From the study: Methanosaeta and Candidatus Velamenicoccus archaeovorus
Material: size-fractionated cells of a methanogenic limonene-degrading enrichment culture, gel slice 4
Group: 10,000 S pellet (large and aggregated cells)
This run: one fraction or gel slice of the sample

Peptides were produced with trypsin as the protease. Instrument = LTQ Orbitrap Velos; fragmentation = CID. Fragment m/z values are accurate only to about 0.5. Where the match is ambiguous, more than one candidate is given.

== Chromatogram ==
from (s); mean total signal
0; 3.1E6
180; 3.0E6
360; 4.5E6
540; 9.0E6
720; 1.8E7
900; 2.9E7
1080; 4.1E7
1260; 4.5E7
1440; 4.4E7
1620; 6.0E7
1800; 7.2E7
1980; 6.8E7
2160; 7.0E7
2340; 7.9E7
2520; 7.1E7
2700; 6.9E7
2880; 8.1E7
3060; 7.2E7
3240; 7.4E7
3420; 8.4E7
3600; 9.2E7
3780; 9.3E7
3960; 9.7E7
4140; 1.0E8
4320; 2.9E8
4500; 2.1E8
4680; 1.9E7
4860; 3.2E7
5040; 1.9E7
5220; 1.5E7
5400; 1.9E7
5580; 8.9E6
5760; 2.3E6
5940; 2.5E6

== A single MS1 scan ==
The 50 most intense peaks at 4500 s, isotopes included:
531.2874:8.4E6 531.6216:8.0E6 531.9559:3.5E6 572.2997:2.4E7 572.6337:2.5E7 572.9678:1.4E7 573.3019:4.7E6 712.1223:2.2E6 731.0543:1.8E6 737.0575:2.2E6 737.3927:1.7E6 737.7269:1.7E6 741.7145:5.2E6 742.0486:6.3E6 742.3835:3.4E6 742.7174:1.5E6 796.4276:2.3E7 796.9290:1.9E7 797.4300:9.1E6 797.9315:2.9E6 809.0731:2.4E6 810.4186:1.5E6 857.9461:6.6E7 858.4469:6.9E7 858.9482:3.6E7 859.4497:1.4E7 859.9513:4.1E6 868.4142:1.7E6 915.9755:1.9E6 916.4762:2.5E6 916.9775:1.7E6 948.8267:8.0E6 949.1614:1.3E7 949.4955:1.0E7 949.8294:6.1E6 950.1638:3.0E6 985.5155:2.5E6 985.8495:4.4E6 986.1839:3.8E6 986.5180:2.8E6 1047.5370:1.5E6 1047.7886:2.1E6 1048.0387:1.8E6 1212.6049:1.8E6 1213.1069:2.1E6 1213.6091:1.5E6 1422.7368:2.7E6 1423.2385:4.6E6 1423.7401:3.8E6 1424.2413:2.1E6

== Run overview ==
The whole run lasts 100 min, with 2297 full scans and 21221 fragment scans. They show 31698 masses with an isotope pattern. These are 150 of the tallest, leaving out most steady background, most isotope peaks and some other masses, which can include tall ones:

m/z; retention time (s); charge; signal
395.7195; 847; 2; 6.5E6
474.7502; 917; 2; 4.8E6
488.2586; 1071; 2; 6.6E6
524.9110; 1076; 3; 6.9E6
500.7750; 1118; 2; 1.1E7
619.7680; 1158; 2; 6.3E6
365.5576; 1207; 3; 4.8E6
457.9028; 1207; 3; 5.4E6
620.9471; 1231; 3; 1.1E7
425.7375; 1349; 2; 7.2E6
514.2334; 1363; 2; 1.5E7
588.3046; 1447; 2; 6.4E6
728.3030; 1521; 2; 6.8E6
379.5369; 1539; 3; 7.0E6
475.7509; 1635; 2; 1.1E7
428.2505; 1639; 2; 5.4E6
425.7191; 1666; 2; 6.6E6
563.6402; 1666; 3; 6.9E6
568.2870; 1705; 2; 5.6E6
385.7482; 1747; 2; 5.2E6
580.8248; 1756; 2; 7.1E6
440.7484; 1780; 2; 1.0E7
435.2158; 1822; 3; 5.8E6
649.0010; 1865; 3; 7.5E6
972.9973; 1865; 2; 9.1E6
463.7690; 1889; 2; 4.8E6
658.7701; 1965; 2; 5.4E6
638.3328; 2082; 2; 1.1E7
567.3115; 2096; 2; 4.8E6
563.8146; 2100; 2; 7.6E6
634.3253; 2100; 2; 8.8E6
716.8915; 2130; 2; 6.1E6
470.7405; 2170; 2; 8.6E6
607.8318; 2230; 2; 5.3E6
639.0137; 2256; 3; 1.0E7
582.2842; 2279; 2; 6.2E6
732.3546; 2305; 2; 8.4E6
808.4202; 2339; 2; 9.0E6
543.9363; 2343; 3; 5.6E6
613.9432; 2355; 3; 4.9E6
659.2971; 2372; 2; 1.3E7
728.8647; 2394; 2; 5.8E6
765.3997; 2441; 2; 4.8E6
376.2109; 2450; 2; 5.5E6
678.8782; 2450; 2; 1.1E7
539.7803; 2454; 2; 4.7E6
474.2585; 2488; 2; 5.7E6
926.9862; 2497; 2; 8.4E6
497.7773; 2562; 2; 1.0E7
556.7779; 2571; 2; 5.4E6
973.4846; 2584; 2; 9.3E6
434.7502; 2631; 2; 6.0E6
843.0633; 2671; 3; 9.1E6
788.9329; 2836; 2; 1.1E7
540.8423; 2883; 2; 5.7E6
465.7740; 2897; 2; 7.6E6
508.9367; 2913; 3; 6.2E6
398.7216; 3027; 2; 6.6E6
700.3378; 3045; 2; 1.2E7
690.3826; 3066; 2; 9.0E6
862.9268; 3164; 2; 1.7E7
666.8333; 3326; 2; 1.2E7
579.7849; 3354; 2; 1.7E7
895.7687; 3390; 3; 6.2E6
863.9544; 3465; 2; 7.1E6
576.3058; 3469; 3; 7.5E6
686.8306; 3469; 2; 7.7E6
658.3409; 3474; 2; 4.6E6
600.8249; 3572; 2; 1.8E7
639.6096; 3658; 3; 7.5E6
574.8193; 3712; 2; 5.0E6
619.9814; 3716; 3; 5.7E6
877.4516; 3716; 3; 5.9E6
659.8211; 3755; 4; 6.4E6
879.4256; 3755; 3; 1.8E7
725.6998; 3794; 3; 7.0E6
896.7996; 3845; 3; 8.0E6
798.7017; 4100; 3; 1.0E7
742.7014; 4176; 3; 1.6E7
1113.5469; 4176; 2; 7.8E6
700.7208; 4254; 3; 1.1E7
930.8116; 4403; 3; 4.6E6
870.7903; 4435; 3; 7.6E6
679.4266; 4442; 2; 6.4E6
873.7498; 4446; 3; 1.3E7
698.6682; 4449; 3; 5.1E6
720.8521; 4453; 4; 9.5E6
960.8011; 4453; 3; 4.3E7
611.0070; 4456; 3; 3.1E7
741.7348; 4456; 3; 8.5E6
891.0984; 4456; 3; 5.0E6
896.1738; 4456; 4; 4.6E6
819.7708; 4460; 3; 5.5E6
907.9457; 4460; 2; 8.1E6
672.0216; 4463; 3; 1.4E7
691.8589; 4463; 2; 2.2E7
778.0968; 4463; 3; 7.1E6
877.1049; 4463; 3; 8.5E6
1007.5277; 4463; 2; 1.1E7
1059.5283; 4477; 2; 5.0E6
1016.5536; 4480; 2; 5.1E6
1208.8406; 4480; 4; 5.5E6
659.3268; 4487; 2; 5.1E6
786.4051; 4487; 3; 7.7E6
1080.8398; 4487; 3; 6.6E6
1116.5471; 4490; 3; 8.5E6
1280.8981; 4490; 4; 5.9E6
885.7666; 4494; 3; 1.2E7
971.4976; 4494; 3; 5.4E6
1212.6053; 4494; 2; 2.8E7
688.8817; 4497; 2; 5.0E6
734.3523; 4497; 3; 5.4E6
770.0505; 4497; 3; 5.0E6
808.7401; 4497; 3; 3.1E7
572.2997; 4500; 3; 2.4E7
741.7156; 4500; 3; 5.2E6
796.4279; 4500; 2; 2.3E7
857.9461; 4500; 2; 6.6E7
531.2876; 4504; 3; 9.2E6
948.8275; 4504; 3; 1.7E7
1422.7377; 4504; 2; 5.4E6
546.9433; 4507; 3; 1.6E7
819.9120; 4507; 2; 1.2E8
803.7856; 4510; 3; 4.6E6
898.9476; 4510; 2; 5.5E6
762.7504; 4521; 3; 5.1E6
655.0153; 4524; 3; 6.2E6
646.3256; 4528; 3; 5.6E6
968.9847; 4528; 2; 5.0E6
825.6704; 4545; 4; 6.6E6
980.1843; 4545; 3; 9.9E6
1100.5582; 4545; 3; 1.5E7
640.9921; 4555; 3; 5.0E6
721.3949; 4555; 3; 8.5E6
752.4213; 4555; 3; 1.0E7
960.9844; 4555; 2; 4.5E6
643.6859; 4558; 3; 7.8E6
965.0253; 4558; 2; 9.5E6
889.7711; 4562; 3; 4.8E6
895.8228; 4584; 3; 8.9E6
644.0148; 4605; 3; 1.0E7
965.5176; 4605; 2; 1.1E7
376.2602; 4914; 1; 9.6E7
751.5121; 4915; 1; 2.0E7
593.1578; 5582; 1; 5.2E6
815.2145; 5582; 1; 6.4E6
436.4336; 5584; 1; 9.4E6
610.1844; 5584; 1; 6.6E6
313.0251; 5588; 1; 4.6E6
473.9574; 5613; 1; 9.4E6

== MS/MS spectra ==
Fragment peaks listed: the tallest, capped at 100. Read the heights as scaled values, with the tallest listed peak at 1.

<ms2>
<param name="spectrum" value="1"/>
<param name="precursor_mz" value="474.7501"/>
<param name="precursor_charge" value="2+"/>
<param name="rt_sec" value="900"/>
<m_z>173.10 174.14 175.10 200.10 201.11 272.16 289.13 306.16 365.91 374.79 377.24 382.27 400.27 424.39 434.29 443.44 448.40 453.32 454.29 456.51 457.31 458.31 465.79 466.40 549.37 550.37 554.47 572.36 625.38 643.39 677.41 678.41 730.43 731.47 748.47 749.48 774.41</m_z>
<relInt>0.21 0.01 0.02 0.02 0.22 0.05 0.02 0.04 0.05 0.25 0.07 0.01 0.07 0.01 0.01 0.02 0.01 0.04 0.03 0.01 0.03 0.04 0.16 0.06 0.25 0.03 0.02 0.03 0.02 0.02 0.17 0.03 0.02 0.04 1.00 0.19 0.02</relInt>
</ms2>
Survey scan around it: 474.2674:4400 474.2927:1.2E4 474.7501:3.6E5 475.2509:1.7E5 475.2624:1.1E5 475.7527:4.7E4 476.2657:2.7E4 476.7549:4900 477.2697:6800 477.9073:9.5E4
What each peak is: {"175.10": "y1 +R", "306.16": "y2 +M", "377.24": "y3 +A", "549.37": "y5 +AT", "677.41": "y6 +Q", "748.47": "y7 +A", "374.79": "y7^2", "201.11": "b2 +TV", "272.16": "b3 +A", "400.27": "b4 +Q", "572.36": "b6 +AT", "643.39": "b7 +A", "774.41": "b8 +M", "730.43": "y7-H2O", "731.47": "y7-NH3", "382.27": "b4-H2O", "453.32": "b5-H2O", "625.38": "b7-H2O", "173.10": "a2", "465.79": "precursor-H2O^2", "550.37": "y5 M+1", "678.41": "y6 M+1", "749.48": "y7 M+1"}
First choice: TVAQATAMR - 99%

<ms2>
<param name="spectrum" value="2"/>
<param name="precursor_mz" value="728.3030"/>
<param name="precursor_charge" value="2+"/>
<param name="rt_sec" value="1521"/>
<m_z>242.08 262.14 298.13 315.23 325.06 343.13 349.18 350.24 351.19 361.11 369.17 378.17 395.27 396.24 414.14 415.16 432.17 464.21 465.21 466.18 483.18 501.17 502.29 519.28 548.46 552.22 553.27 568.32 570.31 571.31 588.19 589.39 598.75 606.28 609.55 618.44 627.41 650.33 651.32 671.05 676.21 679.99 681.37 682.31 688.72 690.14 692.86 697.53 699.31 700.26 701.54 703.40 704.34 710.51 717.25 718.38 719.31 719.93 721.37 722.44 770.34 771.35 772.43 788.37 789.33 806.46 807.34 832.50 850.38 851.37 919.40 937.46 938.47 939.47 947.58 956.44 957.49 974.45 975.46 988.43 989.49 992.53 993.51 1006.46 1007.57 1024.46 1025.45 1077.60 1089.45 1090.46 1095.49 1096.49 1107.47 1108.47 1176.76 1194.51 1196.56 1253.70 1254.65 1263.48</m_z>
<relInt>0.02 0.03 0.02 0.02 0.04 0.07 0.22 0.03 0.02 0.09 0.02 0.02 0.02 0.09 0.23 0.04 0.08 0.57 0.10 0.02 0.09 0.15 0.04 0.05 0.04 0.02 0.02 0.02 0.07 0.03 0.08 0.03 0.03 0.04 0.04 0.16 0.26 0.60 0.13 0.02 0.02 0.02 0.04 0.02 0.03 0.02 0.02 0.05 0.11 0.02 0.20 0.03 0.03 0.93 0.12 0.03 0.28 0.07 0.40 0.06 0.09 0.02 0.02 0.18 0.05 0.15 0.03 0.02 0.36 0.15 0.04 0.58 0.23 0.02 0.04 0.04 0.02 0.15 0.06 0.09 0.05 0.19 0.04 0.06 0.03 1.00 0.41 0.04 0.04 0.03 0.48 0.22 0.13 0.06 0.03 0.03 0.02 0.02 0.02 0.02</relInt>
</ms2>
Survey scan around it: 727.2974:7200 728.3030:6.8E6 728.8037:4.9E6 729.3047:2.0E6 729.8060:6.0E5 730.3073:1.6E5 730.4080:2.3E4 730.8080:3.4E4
What each peak is: {"262.14": "y2 +SR", "349.18": "y3 +S", "464.21": "y4 +D", "650.33": "y5 +W", "721.37": "y6 +A", "850.38": "y7 +E", "937.46": "y8 +S", "1024.46": "y9 +S", "1095.49": "y10 +A", "1196.56": "y11 +T", "598.75": "y11^2", "627.41": "y12^2 +G", "361.11": "b4", "432.17": "b5 +A", "519.28": "b6 +S", "606.28": "b7 +S", "806.46": "b9 +EA", "992.53": "b10 +W", "1107.47": "b11 +D", "1194.51": "b12 +S", "703.40": "y6-H2O", "832.50": "y7-H2O", "919.40": "y8-H2O", "1006.46": "y9-H2O", "1077.60": "y10-H2O", "618.44": "y12-H2O^2", "242.08": "b3-H2O", "343.13": "b4-H2O", "414.14": "b5-H2O", "501.17": "b6-H2O", "588.19": "b7-H2O", "717.25": "b8-H2O", "788.37": "b9-H2O", "974.45": "b10-H2O", "1089.45": "b11-H2O", "1263.48": "b13-H2O", "719.31": "precursor-H2O^2", "350.24": "y3 M+1", "415.16": "b5-H2O M+1", "465.21": "y4 M+1", "502.29": "b6-H2O M+1", "651.32": "y5 M+1", "718.38": "b8-H2O M+1", "722.44": "y6 M+1", "789.33": "b9-H2O M+1", "807.34": "b9 M+1", "851.37": "y7 M+1", "938.47": "y8 M+1", "975.46": "b10-H2O M+1", "993.51": "b10 M+1", "1007.57": "y9-H2O M+1", "1025.45": "y9 M+1", "1090.46": "b11-H2O M+1", "1096.49": "y10 M+1", "1108.47": "b11 M+1"}
First choice: SDGTASSEAWDSSR - 99%

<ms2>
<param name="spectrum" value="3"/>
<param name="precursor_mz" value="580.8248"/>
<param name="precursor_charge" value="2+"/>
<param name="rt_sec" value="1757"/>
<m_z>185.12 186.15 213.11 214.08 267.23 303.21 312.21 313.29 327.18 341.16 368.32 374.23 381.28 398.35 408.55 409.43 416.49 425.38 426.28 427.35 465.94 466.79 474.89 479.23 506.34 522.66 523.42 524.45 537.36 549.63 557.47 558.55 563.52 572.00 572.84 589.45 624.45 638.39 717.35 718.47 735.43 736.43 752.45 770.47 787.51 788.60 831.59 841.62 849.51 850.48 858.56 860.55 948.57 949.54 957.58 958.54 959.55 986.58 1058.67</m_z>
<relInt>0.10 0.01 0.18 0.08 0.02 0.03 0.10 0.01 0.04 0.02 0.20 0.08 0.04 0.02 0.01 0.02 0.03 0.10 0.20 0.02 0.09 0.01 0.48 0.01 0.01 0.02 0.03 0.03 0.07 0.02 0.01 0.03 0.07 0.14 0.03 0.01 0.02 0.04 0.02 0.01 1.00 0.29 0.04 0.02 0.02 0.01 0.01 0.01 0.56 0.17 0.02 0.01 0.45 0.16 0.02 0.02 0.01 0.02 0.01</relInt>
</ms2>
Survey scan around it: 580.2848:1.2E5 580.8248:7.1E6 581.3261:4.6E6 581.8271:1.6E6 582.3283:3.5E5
What each peak is: {"303.21": "y2 +QR", "374.23": "y3 +A", "537.36": "y4 +Y", "638.39": "y5 +T", "735.43": "y6 +P", "368.32": "y6^2", "849.51": "y7 +N", "425.38": "y7^2", "948.57": "y8 +V", "474.89": "y8^2", "524.45": "y9^2 +V", "213.11": "b2 +LV", "312.21": "b3 +V", "426.28": "b4 +N", "523.42": "b5 +P", "624.45": "b6 +T", "787.51": "b7 +Y", "858.56": "b8 +A", "986.58": "b9 +Q", "465.94": "y8-H2O^2", "409.43": "b4-NH3", "770.47": "b7-NH3", "185.12": "a2", "572.00": "precursor-H2O^2", "427.35": "b4 M+1", "736.43": "y6 M+1", "788.60": "b7 M+1", "850.48": "y7 M+1", "949.54": "y8 M+1"}
First choice: LVVNPTYAQR - 99%

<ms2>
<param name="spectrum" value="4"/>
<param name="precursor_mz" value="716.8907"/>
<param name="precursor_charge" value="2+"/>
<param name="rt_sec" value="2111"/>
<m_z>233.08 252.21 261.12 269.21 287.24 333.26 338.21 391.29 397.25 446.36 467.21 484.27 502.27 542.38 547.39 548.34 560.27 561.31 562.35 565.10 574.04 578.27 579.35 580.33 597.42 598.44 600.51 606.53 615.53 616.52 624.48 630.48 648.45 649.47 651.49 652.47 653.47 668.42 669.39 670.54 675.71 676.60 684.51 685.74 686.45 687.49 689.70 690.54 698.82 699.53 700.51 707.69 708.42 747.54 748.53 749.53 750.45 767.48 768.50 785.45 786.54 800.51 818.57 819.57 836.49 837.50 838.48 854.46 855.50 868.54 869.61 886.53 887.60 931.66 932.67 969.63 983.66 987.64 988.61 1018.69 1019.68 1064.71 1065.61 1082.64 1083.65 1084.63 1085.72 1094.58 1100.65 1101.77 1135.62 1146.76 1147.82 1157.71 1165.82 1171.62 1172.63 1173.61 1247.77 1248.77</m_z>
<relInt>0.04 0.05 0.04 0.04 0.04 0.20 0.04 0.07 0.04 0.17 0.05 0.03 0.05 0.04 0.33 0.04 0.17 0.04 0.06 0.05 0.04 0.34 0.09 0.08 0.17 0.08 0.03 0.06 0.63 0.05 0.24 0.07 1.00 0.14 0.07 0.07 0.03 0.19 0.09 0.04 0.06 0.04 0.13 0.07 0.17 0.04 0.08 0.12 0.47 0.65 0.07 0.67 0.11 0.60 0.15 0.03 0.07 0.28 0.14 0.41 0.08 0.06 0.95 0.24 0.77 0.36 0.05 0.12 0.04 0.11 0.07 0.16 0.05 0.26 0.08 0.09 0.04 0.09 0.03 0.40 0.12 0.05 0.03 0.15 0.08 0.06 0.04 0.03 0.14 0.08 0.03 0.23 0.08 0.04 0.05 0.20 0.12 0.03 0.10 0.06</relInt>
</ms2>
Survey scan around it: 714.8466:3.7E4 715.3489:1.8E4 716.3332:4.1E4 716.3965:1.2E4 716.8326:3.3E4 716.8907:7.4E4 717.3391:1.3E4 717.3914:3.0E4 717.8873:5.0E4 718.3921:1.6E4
What each peak is: {"333.26": "y3 +GTR", "446.36": "y4 +L", "547.39": "y5 +T", "648.45": "y6 +T", "747.54": "y7 +V", "818.57": "y8 +A", "931.66": "y9 +L", "1018.69": "y10 +S", "1146.76": "y11 +Q", "1247.77": "y12 +T", "624.48": "y12^2", "287.24": "b3 +GQT", "502.27": "b5 +QS", "615.53": "b6 +L", "686.45": "b7 +A", "785.45": "b8 +V", "886.53": "b9 +T", "987.64": "b10 +T", "1100.65": "b11 +L", "1157.71": "b12 +G", "630.48": "y6-H2O", "800.51": "y8-H2O", "269.21": "b3-H2O", "397.25": "b4-H2O", "484.27": "b5-H2O", "597.42": "b6-H2O", "668.42": "b7-H2O", "767.48": "b8-H2O", "868.54": "b9-H2O", "969.63": "b10-H2O", "1082.64": "b11-H2O", "707.69": "precursor-H2O^2", "548.34": "y5 M+1", "616.52": "b6 M+1", "649.47": "y6 M+1", "687.49": "b7 M+1", "748.53": "y7 M+1", "786.54": "b8 M+1", "819.57": "y8 M+1", "887.60": "b9 M+1", "932.67": "y9 M+1", "988.61": "b10 M+1", "1019.68": "y10 M+1", "1101.77": "b11 M+1", "1147.82": "y11 M+1", "1248.77": "y12 M+1"}
First choice: GQTQSLAVTTLGTR - 99%

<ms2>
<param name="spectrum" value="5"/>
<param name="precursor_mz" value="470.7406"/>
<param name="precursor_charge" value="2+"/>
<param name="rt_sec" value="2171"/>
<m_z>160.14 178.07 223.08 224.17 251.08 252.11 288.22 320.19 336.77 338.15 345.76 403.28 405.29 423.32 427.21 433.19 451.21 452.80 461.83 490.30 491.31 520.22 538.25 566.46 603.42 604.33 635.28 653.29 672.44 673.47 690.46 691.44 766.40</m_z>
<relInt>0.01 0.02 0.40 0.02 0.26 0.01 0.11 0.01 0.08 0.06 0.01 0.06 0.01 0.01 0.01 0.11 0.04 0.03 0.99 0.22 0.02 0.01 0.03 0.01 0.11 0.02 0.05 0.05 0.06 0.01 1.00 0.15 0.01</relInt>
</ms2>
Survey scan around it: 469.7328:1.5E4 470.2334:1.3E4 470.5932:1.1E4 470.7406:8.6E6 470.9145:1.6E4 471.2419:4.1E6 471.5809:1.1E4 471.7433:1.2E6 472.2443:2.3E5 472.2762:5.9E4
What each peak is: {"288.22": "y2 +IR", "403.28": "y3 +D", "490.30": "y4 +S", "603.42": "y5 +L", "690.46": "y6 +S", "251.08": "b2 +SY", "338.15": "b3 +S", "451.21": "b4 +L", "538.25": "b5 +S", "653.29": "b6 +D", "766.40": "b7 +I", "672.44": "y6-H2O", "336.77": "y6-H2O^2", "433.19": "b4-H2O", "520.22": "b5-H2O", "635.28": "b6-H2O", "223.08": "a2", "461.83": "precursor-H2O^2", "491.31": "y4 M+1", "604.33": "y5 M+1", "673.47": "y6-H2O M+1", "691.44": "y6 M+1"}
First choice: SYSLSDIR - 99%

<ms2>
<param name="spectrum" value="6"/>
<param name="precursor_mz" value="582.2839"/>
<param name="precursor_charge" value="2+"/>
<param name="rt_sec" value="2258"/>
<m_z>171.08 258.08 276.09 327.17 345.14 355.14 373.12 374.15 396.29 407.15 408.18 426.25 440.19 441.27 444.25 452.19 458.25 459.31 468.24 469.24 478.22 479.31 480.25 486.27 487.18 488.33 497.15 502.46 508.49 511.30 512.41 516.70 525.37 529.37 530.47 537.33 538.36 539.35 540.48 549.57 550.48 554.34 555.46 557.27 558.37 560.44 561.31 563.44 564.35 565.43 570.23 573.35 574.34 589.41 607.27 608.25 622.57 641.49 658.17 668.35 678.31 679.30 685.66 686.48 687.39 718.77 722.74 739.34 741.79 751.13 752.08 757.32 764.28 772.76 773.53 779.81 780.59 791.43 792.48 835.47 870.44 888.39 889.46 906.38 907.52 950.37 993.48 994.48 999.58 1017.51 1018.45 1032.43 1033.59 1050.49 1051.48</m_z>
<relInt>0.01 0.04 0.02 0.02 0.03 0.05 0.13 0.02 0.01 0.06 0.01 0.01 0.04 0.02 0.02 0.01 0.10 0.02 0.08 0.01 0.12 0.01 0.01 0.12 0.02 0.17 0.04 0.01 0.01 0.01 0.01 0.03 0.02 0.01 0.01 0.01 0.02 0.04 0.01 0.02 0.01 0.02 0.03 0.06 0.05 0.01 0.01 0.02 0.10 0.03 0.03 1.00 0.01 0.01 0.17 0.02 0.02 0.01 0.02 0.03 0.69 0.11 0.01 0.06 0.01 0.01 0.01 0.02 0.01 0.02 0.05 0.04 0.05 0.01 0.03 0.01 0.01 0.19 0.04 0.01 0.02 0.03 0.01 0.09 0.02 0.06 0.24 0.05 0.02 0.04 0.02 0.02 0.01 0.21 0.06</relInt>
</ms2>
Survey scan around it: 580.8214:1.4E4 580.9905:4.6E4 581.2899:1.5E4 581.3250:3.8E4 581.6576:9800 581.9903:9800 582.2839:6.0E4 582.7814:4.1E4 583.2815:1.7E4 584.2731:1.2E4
What each peak is: {"276.09": "y2 +EK", "407.15": "y3 +M", "478.22": "y4 +A", "607.27": "y5 +E", "678.31": "y6 +A", "791.43": "y7 +I", "906.38": "y8 +D", "993.48": "y9 +S", "497.15": "y9^2", "1050.49": "y10 +G", "373.12": "b4", "486.27": "b5 +I", "557.27": "b6 +A", "686.48": "b7 +E", "757.32": "b8 +A", "1017.51": "b10 +ME", "773.53": "y7-H2O", "488.33": "y9-H2O^2", "1032.43": "y10-H2O", "355.14": "b4-H2O", "468.24": "b5-H2O", "539.35": "b6-H2O", "668.35": "b7-H2O", "345.14": "a4", "458.25": "a5", "573.35": "precursor-H2O^2", "374.15": "b4 M+1", "408.18": "y3 M+1", "469.24": "b5-H2O M+1", "479.31": "y4 M+1", "487.18": "b5 M+1", "540.48": "b6-H2O M+1", "608.25": "y5 M+1", "679.30": "y6 M+1", "687.39": "b7 M+1", "792.48": "y7 M+1", "907.52": "y8 M+1", "994.48": "y9 M+1", "1018.45": "b10 M+1", "1033.59": "y10-H2O M+1", "1051.48": "y10 M+1"}
First choice: IGSDIAEAMEK - 99%

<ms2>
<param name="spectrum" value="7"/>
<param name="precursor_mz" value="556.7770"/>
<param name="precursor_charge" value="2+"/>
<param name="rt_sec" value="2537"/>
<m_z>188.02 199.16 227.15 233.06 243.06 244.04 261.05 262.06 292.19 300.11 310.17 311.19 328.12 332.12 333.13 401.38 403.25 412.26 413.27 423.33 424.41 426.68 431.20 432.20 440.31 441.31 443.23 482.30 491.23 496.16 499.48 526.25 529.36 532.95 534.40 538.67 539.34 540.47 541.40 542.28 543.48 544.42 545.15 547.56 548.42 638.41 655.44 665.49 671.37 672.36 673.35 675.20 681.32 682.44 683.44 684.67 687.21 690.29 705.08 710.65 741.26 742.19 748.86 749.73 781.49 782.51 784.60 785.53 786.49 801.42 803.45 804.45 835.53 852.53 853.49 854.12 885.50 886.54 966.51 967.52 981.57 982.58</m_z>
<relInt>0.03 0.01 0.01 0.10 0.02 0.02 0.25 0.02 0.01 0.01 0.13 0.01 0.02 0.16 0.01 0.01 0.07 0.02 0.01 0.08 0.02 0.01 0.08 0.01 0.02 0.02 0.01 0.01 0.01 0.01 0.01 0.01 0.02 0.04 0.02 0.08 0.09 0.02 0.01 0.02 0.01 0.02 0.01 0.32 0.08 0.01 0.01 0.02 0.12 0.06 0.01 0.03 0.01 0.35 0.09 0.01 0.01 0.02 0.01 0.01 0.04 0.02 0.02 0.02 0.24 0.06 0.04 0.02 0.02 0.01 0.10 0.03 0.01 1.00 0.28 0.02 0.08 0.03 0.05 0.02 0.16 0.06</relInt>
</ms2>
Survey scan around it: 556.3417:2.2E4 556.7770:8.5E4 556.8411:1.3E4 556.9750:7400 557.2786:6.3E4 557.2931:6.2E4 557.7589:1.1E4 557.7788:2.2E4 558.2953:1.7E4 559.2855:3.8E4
What each peak is: {"310.17": "y2 +YK", "423.33": "y3 +L", "682.44": "y5 +QM", "781.49": "y6 +V", "852.53": "y7 +A", "981.57": "y8 +E", "261.05": "b2 +ME", "332.12": "b3 +A", "431.20": "b4 +V", "803.45": "b7 +QML", "966.51": "b8 +Y", "233.06": "a2", "403.25": "a4", "547.56": "precursor-H2O^2", "424.41": "y3 M+1", "432.20": "b4 M+1", "683.44": "y5 M+1", "782.51": "y6 M+1", "804.45": "b7 M+1", "853.49": "y7 M+1", "967.52": "b8 M+1", "982.58": "y8 M+1"}
First choice: MEAVQMLYK - 99%

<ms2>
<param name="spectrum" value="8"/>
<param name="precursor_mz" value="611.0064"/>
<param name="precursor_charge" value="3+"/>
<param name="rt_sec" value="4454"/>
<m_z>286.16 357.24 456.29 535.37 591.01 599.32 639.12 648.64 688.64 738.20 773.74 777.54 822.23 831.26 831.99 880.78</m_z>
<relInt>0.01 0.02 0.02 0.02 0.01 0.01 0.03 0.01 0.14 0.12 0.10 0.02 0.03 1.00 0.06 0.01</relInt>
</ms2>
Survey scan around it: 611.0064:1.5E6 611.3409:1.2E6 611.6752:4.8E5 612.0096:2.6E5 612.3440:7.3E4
What each peak is: {"535.37": "y5", "777.54": "y7 +EL", "639.12": "y11^2", "688.64": "y12^2 +V", "738.20": "y13^2 +V", "773.74": "y14^2 +A", "831.26": "y15^2 +D", "286.16": "b3 +AVD", "357.24": "b4 +A", "456.29": "b5 +V", "822.23": "y15-H2O^2"}
First choice: AVDAVVEELKELSTSIK - 99%

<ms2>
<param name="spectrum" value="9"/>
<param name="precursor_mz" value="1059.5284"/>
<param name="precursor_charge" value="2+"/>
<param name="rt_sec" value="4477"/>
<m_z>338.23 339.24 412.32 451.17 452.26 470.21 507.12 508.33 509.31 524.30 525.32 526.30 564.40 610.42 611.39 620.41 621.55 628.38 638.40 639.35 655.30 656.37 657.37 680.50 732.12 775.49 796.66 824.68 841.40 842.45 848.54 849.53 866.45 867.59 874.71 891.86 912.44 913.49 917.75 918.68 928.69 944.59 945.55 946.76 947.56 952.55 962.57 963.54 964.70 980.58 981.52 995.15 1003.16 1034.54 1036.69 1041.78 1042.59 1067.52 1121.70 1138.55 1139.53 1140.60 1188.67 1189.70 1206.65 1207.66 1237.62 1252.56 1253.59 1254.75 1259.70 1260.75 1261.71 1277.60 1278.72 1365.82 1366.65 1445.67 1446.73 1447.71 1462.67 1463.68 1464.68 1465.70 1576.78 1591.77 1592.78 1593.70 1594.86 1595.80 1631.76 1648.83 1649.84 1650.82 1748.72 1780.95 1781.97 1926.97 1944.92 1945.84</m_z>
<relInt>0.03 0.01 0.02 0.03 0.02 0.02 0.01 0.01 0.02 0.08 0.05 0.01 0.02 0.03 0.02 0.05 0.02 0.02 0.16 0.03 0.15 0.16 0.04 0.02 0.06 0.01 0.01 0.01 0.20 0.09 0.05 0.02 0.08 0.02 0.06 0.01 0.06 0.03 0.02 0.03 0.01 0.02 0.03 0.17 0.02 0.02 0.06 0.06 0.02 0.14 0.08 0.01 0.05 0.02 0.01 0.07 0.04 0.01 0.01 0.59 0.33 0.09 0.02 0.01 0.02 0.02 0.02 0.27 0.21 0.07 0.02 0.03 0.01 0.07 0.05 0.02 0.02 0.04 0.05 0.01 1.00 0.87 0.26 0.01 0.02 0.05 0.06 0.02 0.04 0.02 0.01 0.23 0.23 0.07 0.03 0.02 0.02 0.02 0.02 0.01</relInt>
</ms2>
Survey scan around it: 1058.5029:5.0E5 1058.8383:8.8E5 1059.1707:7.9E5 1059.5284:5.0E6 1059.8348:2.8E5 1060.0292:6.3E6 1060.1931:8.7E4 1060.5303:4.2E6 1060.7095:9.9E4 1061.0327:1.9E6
What each peak is: {"338.23": "y2 +YR", "524.30": "y3 +W", "655.30": "y4 +M", "841.40": "y5 +W", "912.44": "y6 +A", "1138.55": "y8 +PE", "1252.56": "y9 +N", "1462.67": "y11 +PI", "1591.77": "y12 +E", "1648.83": "y13 +G", "946.76": "y16^2 +GSV", "1003.16": "y17^2 +L", "470.21": "b5", "656.37": "b7 +GE", "866.45": "b9 +PI", "980.58": "b10 +N", "1206.65": "b12 +PE", "1277.60": "b13 +A", "1594.86": "b15 +WM", "1780.95": "b16 +W", "509.31": "b6-H2O", "638.40": "b7-H2O", "848.54": "b9-H2O", "962.57": "b10-H2O", "1188.67": "b12-H2O", "1259.70": "b13-H2O", "1260.75": "b13-NH3", "1446.73": "b14-NH3", "1576.78": "b15-H2O", "628.38": "a7", "657.37": "b7 M+1", "842.45": "y5 M+1", "849.53": "b9-H2O M+1", "867.59": "b9 M+1", "913.49": "y6 M+1", "981.52": "b10 M+1", "1139.53": "y8 M+1", "1253.59": "y9 M+1", "1261.71": "b13-NH3 M+1", "1278.72": "b13 M+1", "1447.71": "b14-NH3 M+1", "1592.78": "y12 M+1", "1595.80": "b15 M+1", "1649.84": "y13 M+1", "1781.97": "b16 M+1"}
First choice: LLGSVGEPINPEAWMWYR - 99%

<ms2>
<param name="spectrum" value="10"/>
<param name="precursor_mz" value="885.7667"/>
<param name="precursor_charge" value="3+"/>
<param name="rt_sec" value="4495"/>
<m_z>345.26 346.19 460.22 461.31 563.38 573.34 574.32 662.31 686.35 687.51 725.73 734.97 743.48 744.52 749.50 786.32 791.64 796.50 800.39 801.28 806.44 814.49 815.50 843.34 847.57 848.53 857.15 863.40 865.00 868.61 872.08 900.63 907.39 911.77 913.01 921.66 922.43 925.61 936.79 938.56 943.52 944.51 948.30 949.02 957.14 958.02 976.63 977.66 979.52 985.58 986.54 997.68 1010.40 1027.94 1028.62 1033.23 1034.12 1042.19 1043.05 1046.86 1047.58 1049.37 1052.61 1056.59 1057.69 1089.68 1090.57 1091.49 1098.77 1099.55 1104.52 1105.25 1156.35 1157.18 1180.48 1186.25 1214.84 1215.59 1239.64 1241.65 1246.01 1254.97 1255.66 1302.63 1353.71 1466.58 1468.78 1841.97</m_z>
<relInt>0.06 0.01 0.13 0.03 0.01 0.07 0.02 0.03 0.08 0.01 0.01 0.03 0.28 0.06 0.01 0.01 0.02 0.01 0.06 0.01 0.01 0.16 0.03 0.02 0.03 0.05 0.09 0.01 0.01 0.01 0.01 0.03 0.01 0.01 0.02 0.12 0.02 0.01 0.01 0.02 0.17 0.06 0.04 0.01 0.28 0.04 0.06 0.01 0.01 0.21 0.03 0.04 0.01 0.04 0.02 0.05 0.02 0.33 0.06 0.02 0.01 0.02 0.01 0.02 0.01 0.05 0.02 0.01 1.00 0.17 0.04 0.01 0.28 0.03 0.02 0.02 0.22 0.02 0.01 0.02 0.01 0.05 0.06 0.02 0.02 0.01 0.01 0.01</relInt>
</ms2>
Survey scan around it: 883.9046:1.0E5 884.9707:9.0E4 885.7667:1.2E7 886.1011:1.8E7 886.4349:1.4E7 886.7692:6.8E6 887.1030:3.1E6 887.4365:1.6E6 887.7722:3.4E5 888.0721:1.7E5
What each peak is: {"345.26": "y3 +PTK", "460.22": "y4 +D", "573.34": "y5 +I", "686.35": "y6 +I", "743.48": "y7 +G", "814.49": "y8 +A", "943.52": "y9 +E", "1056.59": "y10 +L", "1302.63": "y12 +DM", "997.68": "y18^2", "1104.52": "y20^2 +DV", "1186.25": "y21^2 +Y", "1214.84": "y22^2 +G", "662.31": "b6", "1353.71": "b12", "734.97": "b13^2 +D", "800.39": "b14^2 +M", "857.15": "b15^2 +L", "921.66": "b16^2 +E", "957.14": "b17^2 +A", "985.58": "b18^2 +G", "1042.19": "b19^2 +I", "1098.77": "b20^2 +I", "1156.35": "b21^2 +D", "1254.97": "b23^2 +PT", "976.63": "b18-H2O^2", "461.31": "y4 M+1", "574.32": "y5 M+1", "687.51": "y6 M+1", "744.52": "y7 M+1", "815.50": "y8 M+1", "944.51": "y9 M+1", "1057.69": "y10 M+1"}
First choice: NIGYDVSDDKFVDMLEAGIIDPTK - 99%

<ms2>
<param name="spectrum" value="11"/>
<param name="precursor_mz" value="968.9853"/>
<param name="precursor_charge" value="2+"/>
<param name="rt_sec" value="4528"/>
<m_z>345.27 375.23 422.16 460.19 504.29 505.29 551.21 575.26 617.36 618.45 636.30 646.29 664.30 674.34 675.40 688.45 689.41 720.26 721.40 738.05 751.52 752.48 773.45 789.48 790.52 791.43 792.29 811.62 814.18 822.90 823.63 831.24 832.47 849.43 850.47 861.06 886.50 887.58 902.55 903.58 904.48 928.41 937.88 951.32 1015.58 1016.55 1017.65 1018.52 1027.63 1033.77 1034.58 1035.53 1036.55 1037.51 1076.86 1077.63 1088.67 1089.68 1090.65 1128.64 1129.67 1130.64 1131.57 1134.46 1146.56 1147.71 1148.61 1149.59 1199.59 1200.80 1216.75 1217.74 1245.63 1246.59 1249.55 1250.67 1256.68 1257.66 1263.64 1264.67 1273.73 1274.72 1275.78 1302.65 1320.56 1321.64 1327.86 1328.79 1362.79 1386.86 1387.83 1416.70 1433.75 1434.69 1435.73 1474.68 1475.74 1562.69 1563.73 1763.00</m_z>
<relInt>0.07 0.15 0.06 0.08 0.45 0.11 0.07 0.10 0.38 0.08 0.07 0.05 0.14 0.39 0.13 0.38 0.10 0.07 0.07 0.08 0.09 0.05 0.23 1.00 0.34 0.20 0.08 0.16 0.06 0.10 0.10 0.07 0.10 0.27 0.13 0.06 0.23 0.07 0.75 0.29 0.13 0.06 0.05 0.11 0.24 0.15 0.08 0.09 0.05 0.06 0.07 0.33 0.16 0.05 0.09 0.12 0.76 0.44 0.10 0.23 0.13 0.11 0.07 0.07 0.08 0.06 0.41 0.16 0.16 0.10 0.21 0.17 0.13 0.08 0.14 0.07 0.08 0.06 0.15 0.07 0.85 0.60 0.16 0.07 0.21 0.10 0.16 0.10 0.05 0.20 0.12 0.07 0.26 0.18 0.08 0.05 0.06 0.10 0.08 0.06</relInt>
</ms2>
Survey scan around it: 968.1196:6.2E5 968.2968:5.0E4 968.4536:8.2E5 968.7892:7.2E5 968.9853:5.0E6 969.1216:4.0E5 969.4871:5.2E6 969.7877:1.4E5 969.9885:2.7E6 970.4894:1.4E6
What each peak is: {"375.23": "y3 +SIR", "504.29": "y4 +E", "617.36": "y5 +I", "688.45": "y6 +A", "789.48": "y7 +T", "902.55": "y8 +I", "1088.67": "y9 +W", "1216.75": "y10 +Q", "1273.73": "y11 +G", "1386.86": "y12 +L", "822.90": "y14^2 +EE", "422.16": "b3 +YEE", "551.21": "b4 +E", "664.30": "b5 +L", "721.40": "b6 +G", "849.43": "b7 +Q", "1035.53": "b8 +W", "1148.61": "b9 +I", "1249.55": "b10 +T", "1320.56": "b11 +A", "1433.75": "b12 +I", "1562.69": "b13 +E", "1763.00": "b15 +SI", "1256.68": "y11-NH3", "646.29": "b5-H2O", "832.47": "b7-NH3", "1018.52": "b8-NH3", "1302.65": "b11-H2O", "1416.70": "b12-NH3", "636.30": "a5", "505.29": "y4 M+1", "618.45": "y5 M+1", "689.41": "y6 M+1", "790.52": "y7 M+1", "850.47": "b7 M+1", "903.58": "y8 M+1", "1036.55": "b8 M+1", "1089.68": "y9 M+1", "1149.59": "b9 M+1", "1217.74": "y10 M+1", "1250.67": "b10 M+1", "1257.66": "y11-NH3 M+1", "1274.72": "y11 M+1", "1321.64": "b11 M+1", "1387.83": "y12 M+1", "1434.69": "b12 M+1", "1563.73": "b13 M+1"}
First choice: YEEELGQWITAIESIR - 99%

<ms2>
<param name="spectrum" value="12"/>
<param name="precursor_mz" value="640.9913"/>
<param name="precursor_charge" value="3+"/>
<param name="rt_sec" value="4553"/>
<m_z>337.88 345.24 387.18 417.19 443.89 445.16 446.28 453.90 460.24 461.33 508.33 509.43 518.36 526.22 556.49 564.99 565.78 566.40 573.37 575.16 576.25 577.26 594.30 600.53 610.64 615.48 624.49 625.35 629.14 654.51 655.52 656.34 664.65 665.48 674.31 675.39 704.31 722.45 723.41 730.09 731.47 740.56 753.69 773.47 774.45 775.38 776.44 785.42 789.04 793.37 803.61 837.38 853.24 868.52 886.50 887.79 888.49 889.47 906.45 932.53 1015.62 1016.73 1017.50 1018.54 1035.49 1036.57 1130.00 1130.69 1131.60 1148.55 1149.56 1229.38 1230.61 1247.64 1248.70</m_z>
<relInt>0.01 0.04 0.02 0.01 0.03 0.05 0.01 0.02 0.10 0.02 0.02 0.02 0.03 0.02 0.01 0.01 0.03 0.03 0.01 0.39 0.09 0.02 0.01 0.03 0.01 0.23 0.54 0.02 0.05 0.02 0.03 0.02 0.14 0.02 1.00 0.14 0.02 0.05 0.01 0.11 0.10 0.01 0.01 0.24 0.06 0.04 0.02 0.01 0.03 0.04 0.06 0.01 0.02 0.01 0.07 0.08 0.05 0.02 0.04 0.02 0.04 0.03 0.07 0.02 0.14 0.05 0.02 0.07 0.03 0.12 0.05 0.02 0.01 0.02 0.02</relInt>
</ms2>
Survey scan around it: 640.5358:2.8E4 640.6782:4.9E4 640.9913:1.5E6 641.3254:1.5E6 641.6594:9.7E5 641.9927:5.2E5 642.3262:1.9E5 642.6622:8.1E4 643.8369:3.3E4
What each peak is: {"345.24": "y3 +PTK", "460.24": "y4 +D", "674.31": "y6 +VD", "773.47": "y7 +V", "886.50": "y8 +L", "443.89": "y8^2", "1015.62": "y9 +E", "600.53": "y11^2 +AL", "664.65": "y12^2 +Q", "730.09": "y13^2 +M", "803.61": "y14^2 +F", "793.37": "b7", "906.45": "b8 +L", "1035.49": "b9 +E", "518.36": "b9^2", "1148.55": "b10 +L", "1247.64": "b11 +V", "624.49": "b11^2", "731.47": "b13^2 +VD", "789.04": "b14^2 +D", "1017.50": "b9-H2O", "565.78": "b10-H2O^2", "615.48": "b11-H2O^2", "575.16": "y5 or b10^2", "887.79": "b16^2 or y16-H2O^2", "461.33": "y4 M+1", "675.39": "y6 M+1", "774.45": "y7 M+1", "1016.73": "y9 M+1", "1018.54": "b9-H2O M+1", "1036.57": "b9 M+1", "1149.56": "b10 M+1", "1248.70": "b11 M+1"}
First choice: ESVFMQALELVVDDPTK - 99%

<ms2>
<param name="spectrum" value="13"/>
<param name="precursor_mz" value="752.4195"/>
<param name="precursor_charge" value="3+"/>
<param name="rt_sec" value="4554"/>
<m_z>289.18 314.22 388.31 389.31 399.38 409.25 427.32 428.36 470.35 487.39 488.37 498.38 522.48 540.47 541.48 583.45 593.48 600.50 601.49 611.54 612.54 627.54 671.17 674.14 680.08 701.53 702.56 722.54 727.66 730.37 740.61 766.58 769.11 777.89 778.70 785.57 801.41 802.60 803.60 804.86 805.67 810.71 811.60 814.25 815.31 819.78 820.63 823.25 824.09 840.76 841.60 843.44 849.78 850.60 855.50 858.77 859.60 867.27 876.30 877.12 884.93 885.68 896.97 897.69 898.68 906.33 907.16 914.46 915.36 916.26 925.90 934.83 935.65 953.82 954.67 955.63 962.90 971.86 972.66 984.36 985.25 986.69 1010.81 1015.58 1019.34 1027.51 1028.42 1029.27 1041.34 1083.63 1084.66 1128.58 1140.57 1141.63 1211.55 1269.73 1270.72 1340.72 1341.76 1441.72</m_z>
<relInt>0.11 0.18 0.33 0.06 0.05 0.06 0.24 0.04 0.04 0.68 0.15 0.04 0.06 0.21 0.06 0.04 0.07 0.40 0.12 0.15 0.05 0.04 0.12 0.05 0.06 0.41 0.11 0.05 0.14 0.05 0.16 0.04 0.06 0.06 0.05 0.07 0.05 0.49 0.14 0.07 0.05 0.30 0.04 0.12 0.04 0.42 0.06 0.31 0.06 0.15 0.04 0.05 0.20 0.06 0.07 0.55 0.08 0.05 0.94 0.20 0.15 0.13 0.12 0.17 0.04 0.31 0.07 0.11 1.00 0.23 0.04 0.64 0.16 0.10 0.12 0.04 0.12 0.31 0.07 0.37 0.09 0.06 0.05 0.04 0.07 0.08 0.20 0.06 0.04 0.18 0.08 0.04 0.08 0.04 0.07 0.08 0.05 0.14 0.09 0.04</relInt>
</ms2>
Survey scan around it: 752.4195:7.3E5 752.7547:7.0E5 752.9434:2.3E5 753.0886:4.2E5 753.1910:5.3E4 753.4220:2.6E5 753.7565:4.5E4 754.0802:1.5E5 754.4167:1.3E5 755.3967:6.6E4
What each peak is: {"289.18": "y2 +NR", "388.31": "y3 +V", "487.39": "y4 +V", "600.50": "y5 +L", "701.53": "y6 +T", "802.60": "y7 +T", "986.69": "y9 +AL", "823.25": "y15^2", "858.77": "y16^2 +A", "915.36": "y17^2 +I", "971.86": "y18^2 +I", "1028.42": "y19^2 +L", "314.22": "b3 +SLL", "427.32": "b4 +I", "540.47": "b5 +I", "611.54": "b6 +A", "740.61": "b7 +E", "855.50": "b8 +D", "954.67": "b9 +V", "1083.63": "b10 +E", "1140.57": "b11 +G", "1269.73": "b12 +E", "1340.72": "b13 +A", "671.17": "b13^2", "727.66": "b14^2 +L", "884.93": "b17^2 +TTL", "934.83": "b18^2 +V", "984.36": "b19^2 +V", "1041.34": "b20^2 +N", "470.35": "y4-NH3", "785.57": "y7-NH3", "897.69": "y8-H2O", "814.25": "y15-H2O^2", "522.48": "b5-H2O", "593.48": "b6-H2O", "722.54": "b7-H2O", "819.78": "b16-H2O^2", "876.30": "b17-H2O^2", "399.38": "a4", "389.31": "y3 M+1", "428.36": "b4 M+1", "488.37": "y4 M+1", "541.48": "b5 M+1", "601.49": "y5 M+1", "612.54": "b6 M+1", "702.56": "y6 M+1", "803.60": "y7 M+1", "955.63": "b9 M+1", "1141.63": "b11 M+1", "1270.72": "b12 M+1", "1341.76": "b13 M+1"}
First choice: SLLIIAEDVEGEALTTLVVNR - 99%

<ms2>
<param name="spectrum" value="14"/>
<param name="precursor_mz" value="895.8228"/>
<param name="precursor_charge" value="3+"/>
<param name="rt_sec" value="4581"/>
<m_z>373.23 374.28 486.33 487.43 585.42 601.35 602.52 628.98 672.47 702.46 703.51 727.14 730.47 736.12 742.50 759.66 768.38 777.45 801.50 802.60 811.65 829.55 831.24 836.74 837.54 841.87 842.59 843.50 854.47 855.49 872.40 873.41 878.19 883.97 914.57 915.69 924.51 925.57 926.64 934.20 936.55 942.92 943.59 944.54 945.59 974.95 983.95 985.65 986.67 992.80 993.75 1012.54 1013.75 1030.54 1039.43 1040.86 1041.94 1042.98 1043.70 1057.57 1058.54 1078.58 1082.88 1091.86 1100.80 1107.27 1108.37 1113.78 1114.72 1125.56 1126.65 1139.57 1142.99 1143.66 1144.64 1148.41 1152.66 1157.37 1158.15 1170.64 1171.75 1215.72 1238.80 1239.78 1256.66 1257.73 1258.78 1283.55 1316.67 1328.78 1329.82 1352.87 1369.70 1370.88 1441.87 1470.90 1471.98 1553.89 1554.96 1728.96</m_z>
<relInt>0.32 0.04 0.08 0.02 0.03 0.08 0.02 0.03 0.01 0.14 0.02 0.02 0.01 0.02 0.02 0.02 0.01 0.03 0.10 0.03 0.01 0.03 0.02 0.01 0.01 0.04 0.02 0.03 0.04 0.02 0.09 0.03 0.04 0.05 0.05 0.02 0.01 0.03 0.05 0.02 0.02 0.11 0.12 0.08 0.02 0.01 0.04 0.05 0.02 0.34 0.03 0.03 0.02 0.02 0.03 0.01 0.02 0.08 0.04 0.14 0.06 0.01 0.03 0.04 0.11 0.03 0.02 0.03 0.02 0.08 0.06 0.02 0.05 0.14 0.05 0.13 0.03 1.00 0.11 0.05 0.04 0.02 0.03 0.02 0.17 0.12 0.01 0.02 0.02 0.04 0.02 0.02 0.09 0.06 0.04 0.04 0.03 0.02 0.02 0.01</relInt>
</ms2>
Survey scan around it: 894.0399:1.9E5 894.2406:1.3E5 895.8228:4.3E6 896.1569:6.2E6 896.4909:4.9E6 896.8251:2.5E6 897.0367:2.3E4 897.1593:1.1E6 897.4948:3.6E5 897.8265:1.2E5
What each peak is: {"373.23": "y3 +PEK", "486.33": "y4 +I", "601.35": "y5 +D", "702.46": "y6 +T", "801.50": "y7 +V", "914.57": "y8 +L", "985.65": "y9 +A", "585.42": "b6", "872.40": "b9 +SSI", "1256.66": "b13", "628.98": "b13^2", "1369.70": "b14 +L", "1470.90": "b15 +T", "942.92": "b19^2", "992.80": "b20^2 +V", "1042.98": "b21^2 +T", "1100.80": "b22^2 +D", "1157.37": "b23^2 +I", "854.47": "b9-H2O", "925.57": "b10-H2O", "1012.54": "b11-H2O", "1125.56": "b12-H2O", "1238.80": "b13-H2O", "777.45": "b16-H2O^2", "1148.41": "b23-H2O^2", "1143.66": "b12 or y22^2", "374.28": "y3 M+1", "487.43": "y4 M+1", "602.52": "y5 M+1", "703.51": "y6 M+1", "802.60": "y7 M+1", "855.49": "b9-H2O M+1", "873.41": "b9 M+1", "915.69": "y8 M+1", "986.67": "y9 M+1", "1239.78": "b13-H2O M+1", "1257.73": "b13 M+1", "1370.88": "b14 M+1", "1471.98": "b15 M+1"}
First choice: SALQNASSIASLLLTTEALVTDIPEK - 99%

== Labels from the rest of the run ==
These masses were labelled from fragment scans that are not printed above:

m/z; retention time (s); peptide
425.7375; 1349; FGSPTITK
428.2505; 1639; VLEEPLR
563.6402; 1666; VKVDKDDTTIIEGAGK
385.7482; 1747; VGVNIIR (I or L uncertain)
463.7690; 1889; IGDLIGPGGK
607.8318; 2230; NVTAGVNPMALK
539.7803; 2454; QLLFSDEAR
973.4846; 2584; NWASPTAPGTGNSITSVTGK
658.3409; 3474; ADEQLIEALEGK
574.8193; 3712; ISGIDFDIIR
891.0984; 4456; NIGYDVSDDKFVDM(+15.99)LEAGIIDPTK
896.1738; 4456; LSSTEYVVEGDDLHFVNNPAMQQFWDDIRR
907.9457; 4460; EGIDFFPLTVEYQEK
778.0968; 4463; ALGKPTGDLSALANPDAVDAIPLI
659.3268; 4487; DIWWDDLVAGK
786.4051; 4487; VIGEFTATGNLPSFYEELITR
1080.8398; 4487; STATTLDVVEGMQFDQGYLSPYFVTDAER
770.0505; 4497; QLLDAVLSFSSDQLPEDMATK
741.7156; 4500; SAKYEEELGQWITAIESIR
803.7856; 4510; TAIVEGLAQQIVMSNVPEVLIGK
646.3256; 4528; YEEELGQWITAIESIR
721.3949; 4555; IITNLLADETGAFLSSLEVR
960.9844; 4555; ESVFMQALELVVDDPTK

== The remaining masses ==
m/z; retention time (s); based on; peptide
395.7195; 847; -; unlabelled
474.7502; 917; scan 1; TVAQATAMR
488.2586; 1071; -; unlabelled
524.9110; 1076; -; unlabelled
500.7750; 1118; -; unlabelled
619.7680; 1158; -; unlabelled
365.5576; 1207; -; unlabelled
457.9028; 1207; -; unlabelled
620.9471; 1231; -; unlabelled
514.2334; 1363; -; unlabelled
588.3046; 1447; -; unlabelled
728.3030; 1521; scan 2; SDGTASSEAWDSSR
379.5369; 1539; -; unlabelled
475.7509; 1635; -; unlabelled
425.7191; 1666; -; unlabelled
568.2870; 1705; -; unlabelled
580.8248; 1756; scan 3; LVVNPTYAQR
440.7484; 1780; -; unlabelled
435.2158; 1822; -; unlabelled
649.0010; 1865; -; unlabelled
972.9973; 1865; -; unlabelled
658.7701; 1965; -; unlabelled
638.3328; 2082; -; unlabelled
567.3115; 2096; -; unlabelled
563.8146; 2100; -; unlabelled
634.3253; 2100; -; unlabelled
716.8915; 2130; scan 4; GQTQSLAVTTLGTR
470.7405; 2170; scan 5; SYSLSDIR
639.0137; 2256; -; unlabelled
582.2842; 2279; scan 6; IGSDIAEAMEK
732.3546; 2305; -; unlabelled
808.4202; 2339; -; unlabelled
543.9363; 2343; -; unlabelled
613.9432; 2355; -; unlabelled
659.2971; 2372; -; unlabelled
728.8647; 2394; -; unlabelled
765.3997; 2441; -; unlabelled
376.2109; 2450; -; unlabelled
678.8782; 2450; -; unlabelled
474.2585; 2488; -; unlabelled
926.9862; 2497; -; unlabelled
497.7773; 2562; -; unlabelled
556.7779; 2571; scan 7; MEAVQMLYK
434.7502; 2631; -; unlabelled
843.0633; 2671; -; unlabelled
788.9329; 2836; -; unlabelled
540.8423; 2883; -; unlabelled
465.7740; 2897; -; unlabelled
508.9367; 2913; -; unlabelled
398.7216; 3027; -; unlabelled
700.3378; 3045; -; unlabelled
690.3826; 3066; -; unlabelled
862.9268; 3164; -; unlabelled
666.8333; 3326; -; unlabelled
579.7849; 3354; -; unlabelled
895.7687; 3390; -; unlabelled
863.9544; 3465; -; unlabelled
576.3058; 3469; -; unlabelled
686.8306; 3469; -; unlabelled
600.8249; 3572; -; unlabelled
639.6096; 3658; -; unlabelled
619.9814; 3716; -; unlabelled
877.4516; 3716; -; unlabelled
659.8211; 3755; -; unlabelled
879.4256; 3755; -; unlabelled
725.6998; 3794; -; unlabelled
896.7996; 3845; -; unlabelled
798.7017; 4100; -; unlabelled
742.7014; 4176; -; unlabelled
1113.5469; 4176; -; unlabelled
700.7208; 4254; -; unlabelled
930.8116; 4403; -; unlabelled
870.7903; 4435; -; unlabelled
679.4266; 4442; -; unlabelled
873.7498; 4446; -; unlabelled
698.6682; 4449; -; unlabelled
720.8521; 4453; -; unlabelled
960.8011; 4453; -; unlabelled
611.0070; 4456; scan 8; AVDAVVEELKELSTSIK
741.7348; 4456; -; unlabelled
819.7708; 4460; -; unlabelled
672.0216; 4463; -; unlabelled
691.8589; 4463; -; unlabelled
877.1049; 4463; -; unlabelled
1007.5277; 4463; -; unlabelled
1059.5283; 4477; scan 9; LLGSVGEPINPEAWMWYR
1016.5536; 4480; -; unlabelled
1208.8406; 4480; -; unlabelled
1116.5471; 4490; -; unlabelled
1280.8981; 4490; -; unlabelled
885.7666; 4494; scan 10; NIGYDVSDDKFVDMLEAGIIDPTK
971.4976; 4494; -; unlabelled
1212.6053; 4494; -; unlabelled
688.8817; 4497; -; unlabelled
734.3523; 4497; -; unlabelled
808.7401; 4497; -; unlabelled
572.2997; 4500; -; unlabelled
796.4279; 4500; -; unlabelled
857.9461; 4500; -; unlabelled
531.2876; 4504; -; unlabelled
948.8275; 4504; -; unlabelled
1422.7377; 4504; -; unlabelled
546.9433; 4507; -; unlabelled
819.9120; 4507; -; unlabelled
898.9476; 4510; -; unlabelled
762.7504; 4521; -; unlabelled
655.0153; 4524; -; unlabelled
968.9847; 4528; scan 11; YEEELGQWITAIESIR
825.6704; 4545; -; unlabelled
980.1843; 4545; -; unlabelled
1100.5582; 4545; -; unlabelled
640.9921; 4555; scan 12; ESVFMQALELVVDDPTK
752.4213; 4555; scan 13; SLLIIAEDVEGEALTTLVVNR
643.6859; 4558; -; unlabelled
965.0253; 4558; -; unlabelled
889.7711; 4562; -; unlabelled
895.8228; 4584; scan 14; SALQNASSIASLLLTTEALVTDIPEK
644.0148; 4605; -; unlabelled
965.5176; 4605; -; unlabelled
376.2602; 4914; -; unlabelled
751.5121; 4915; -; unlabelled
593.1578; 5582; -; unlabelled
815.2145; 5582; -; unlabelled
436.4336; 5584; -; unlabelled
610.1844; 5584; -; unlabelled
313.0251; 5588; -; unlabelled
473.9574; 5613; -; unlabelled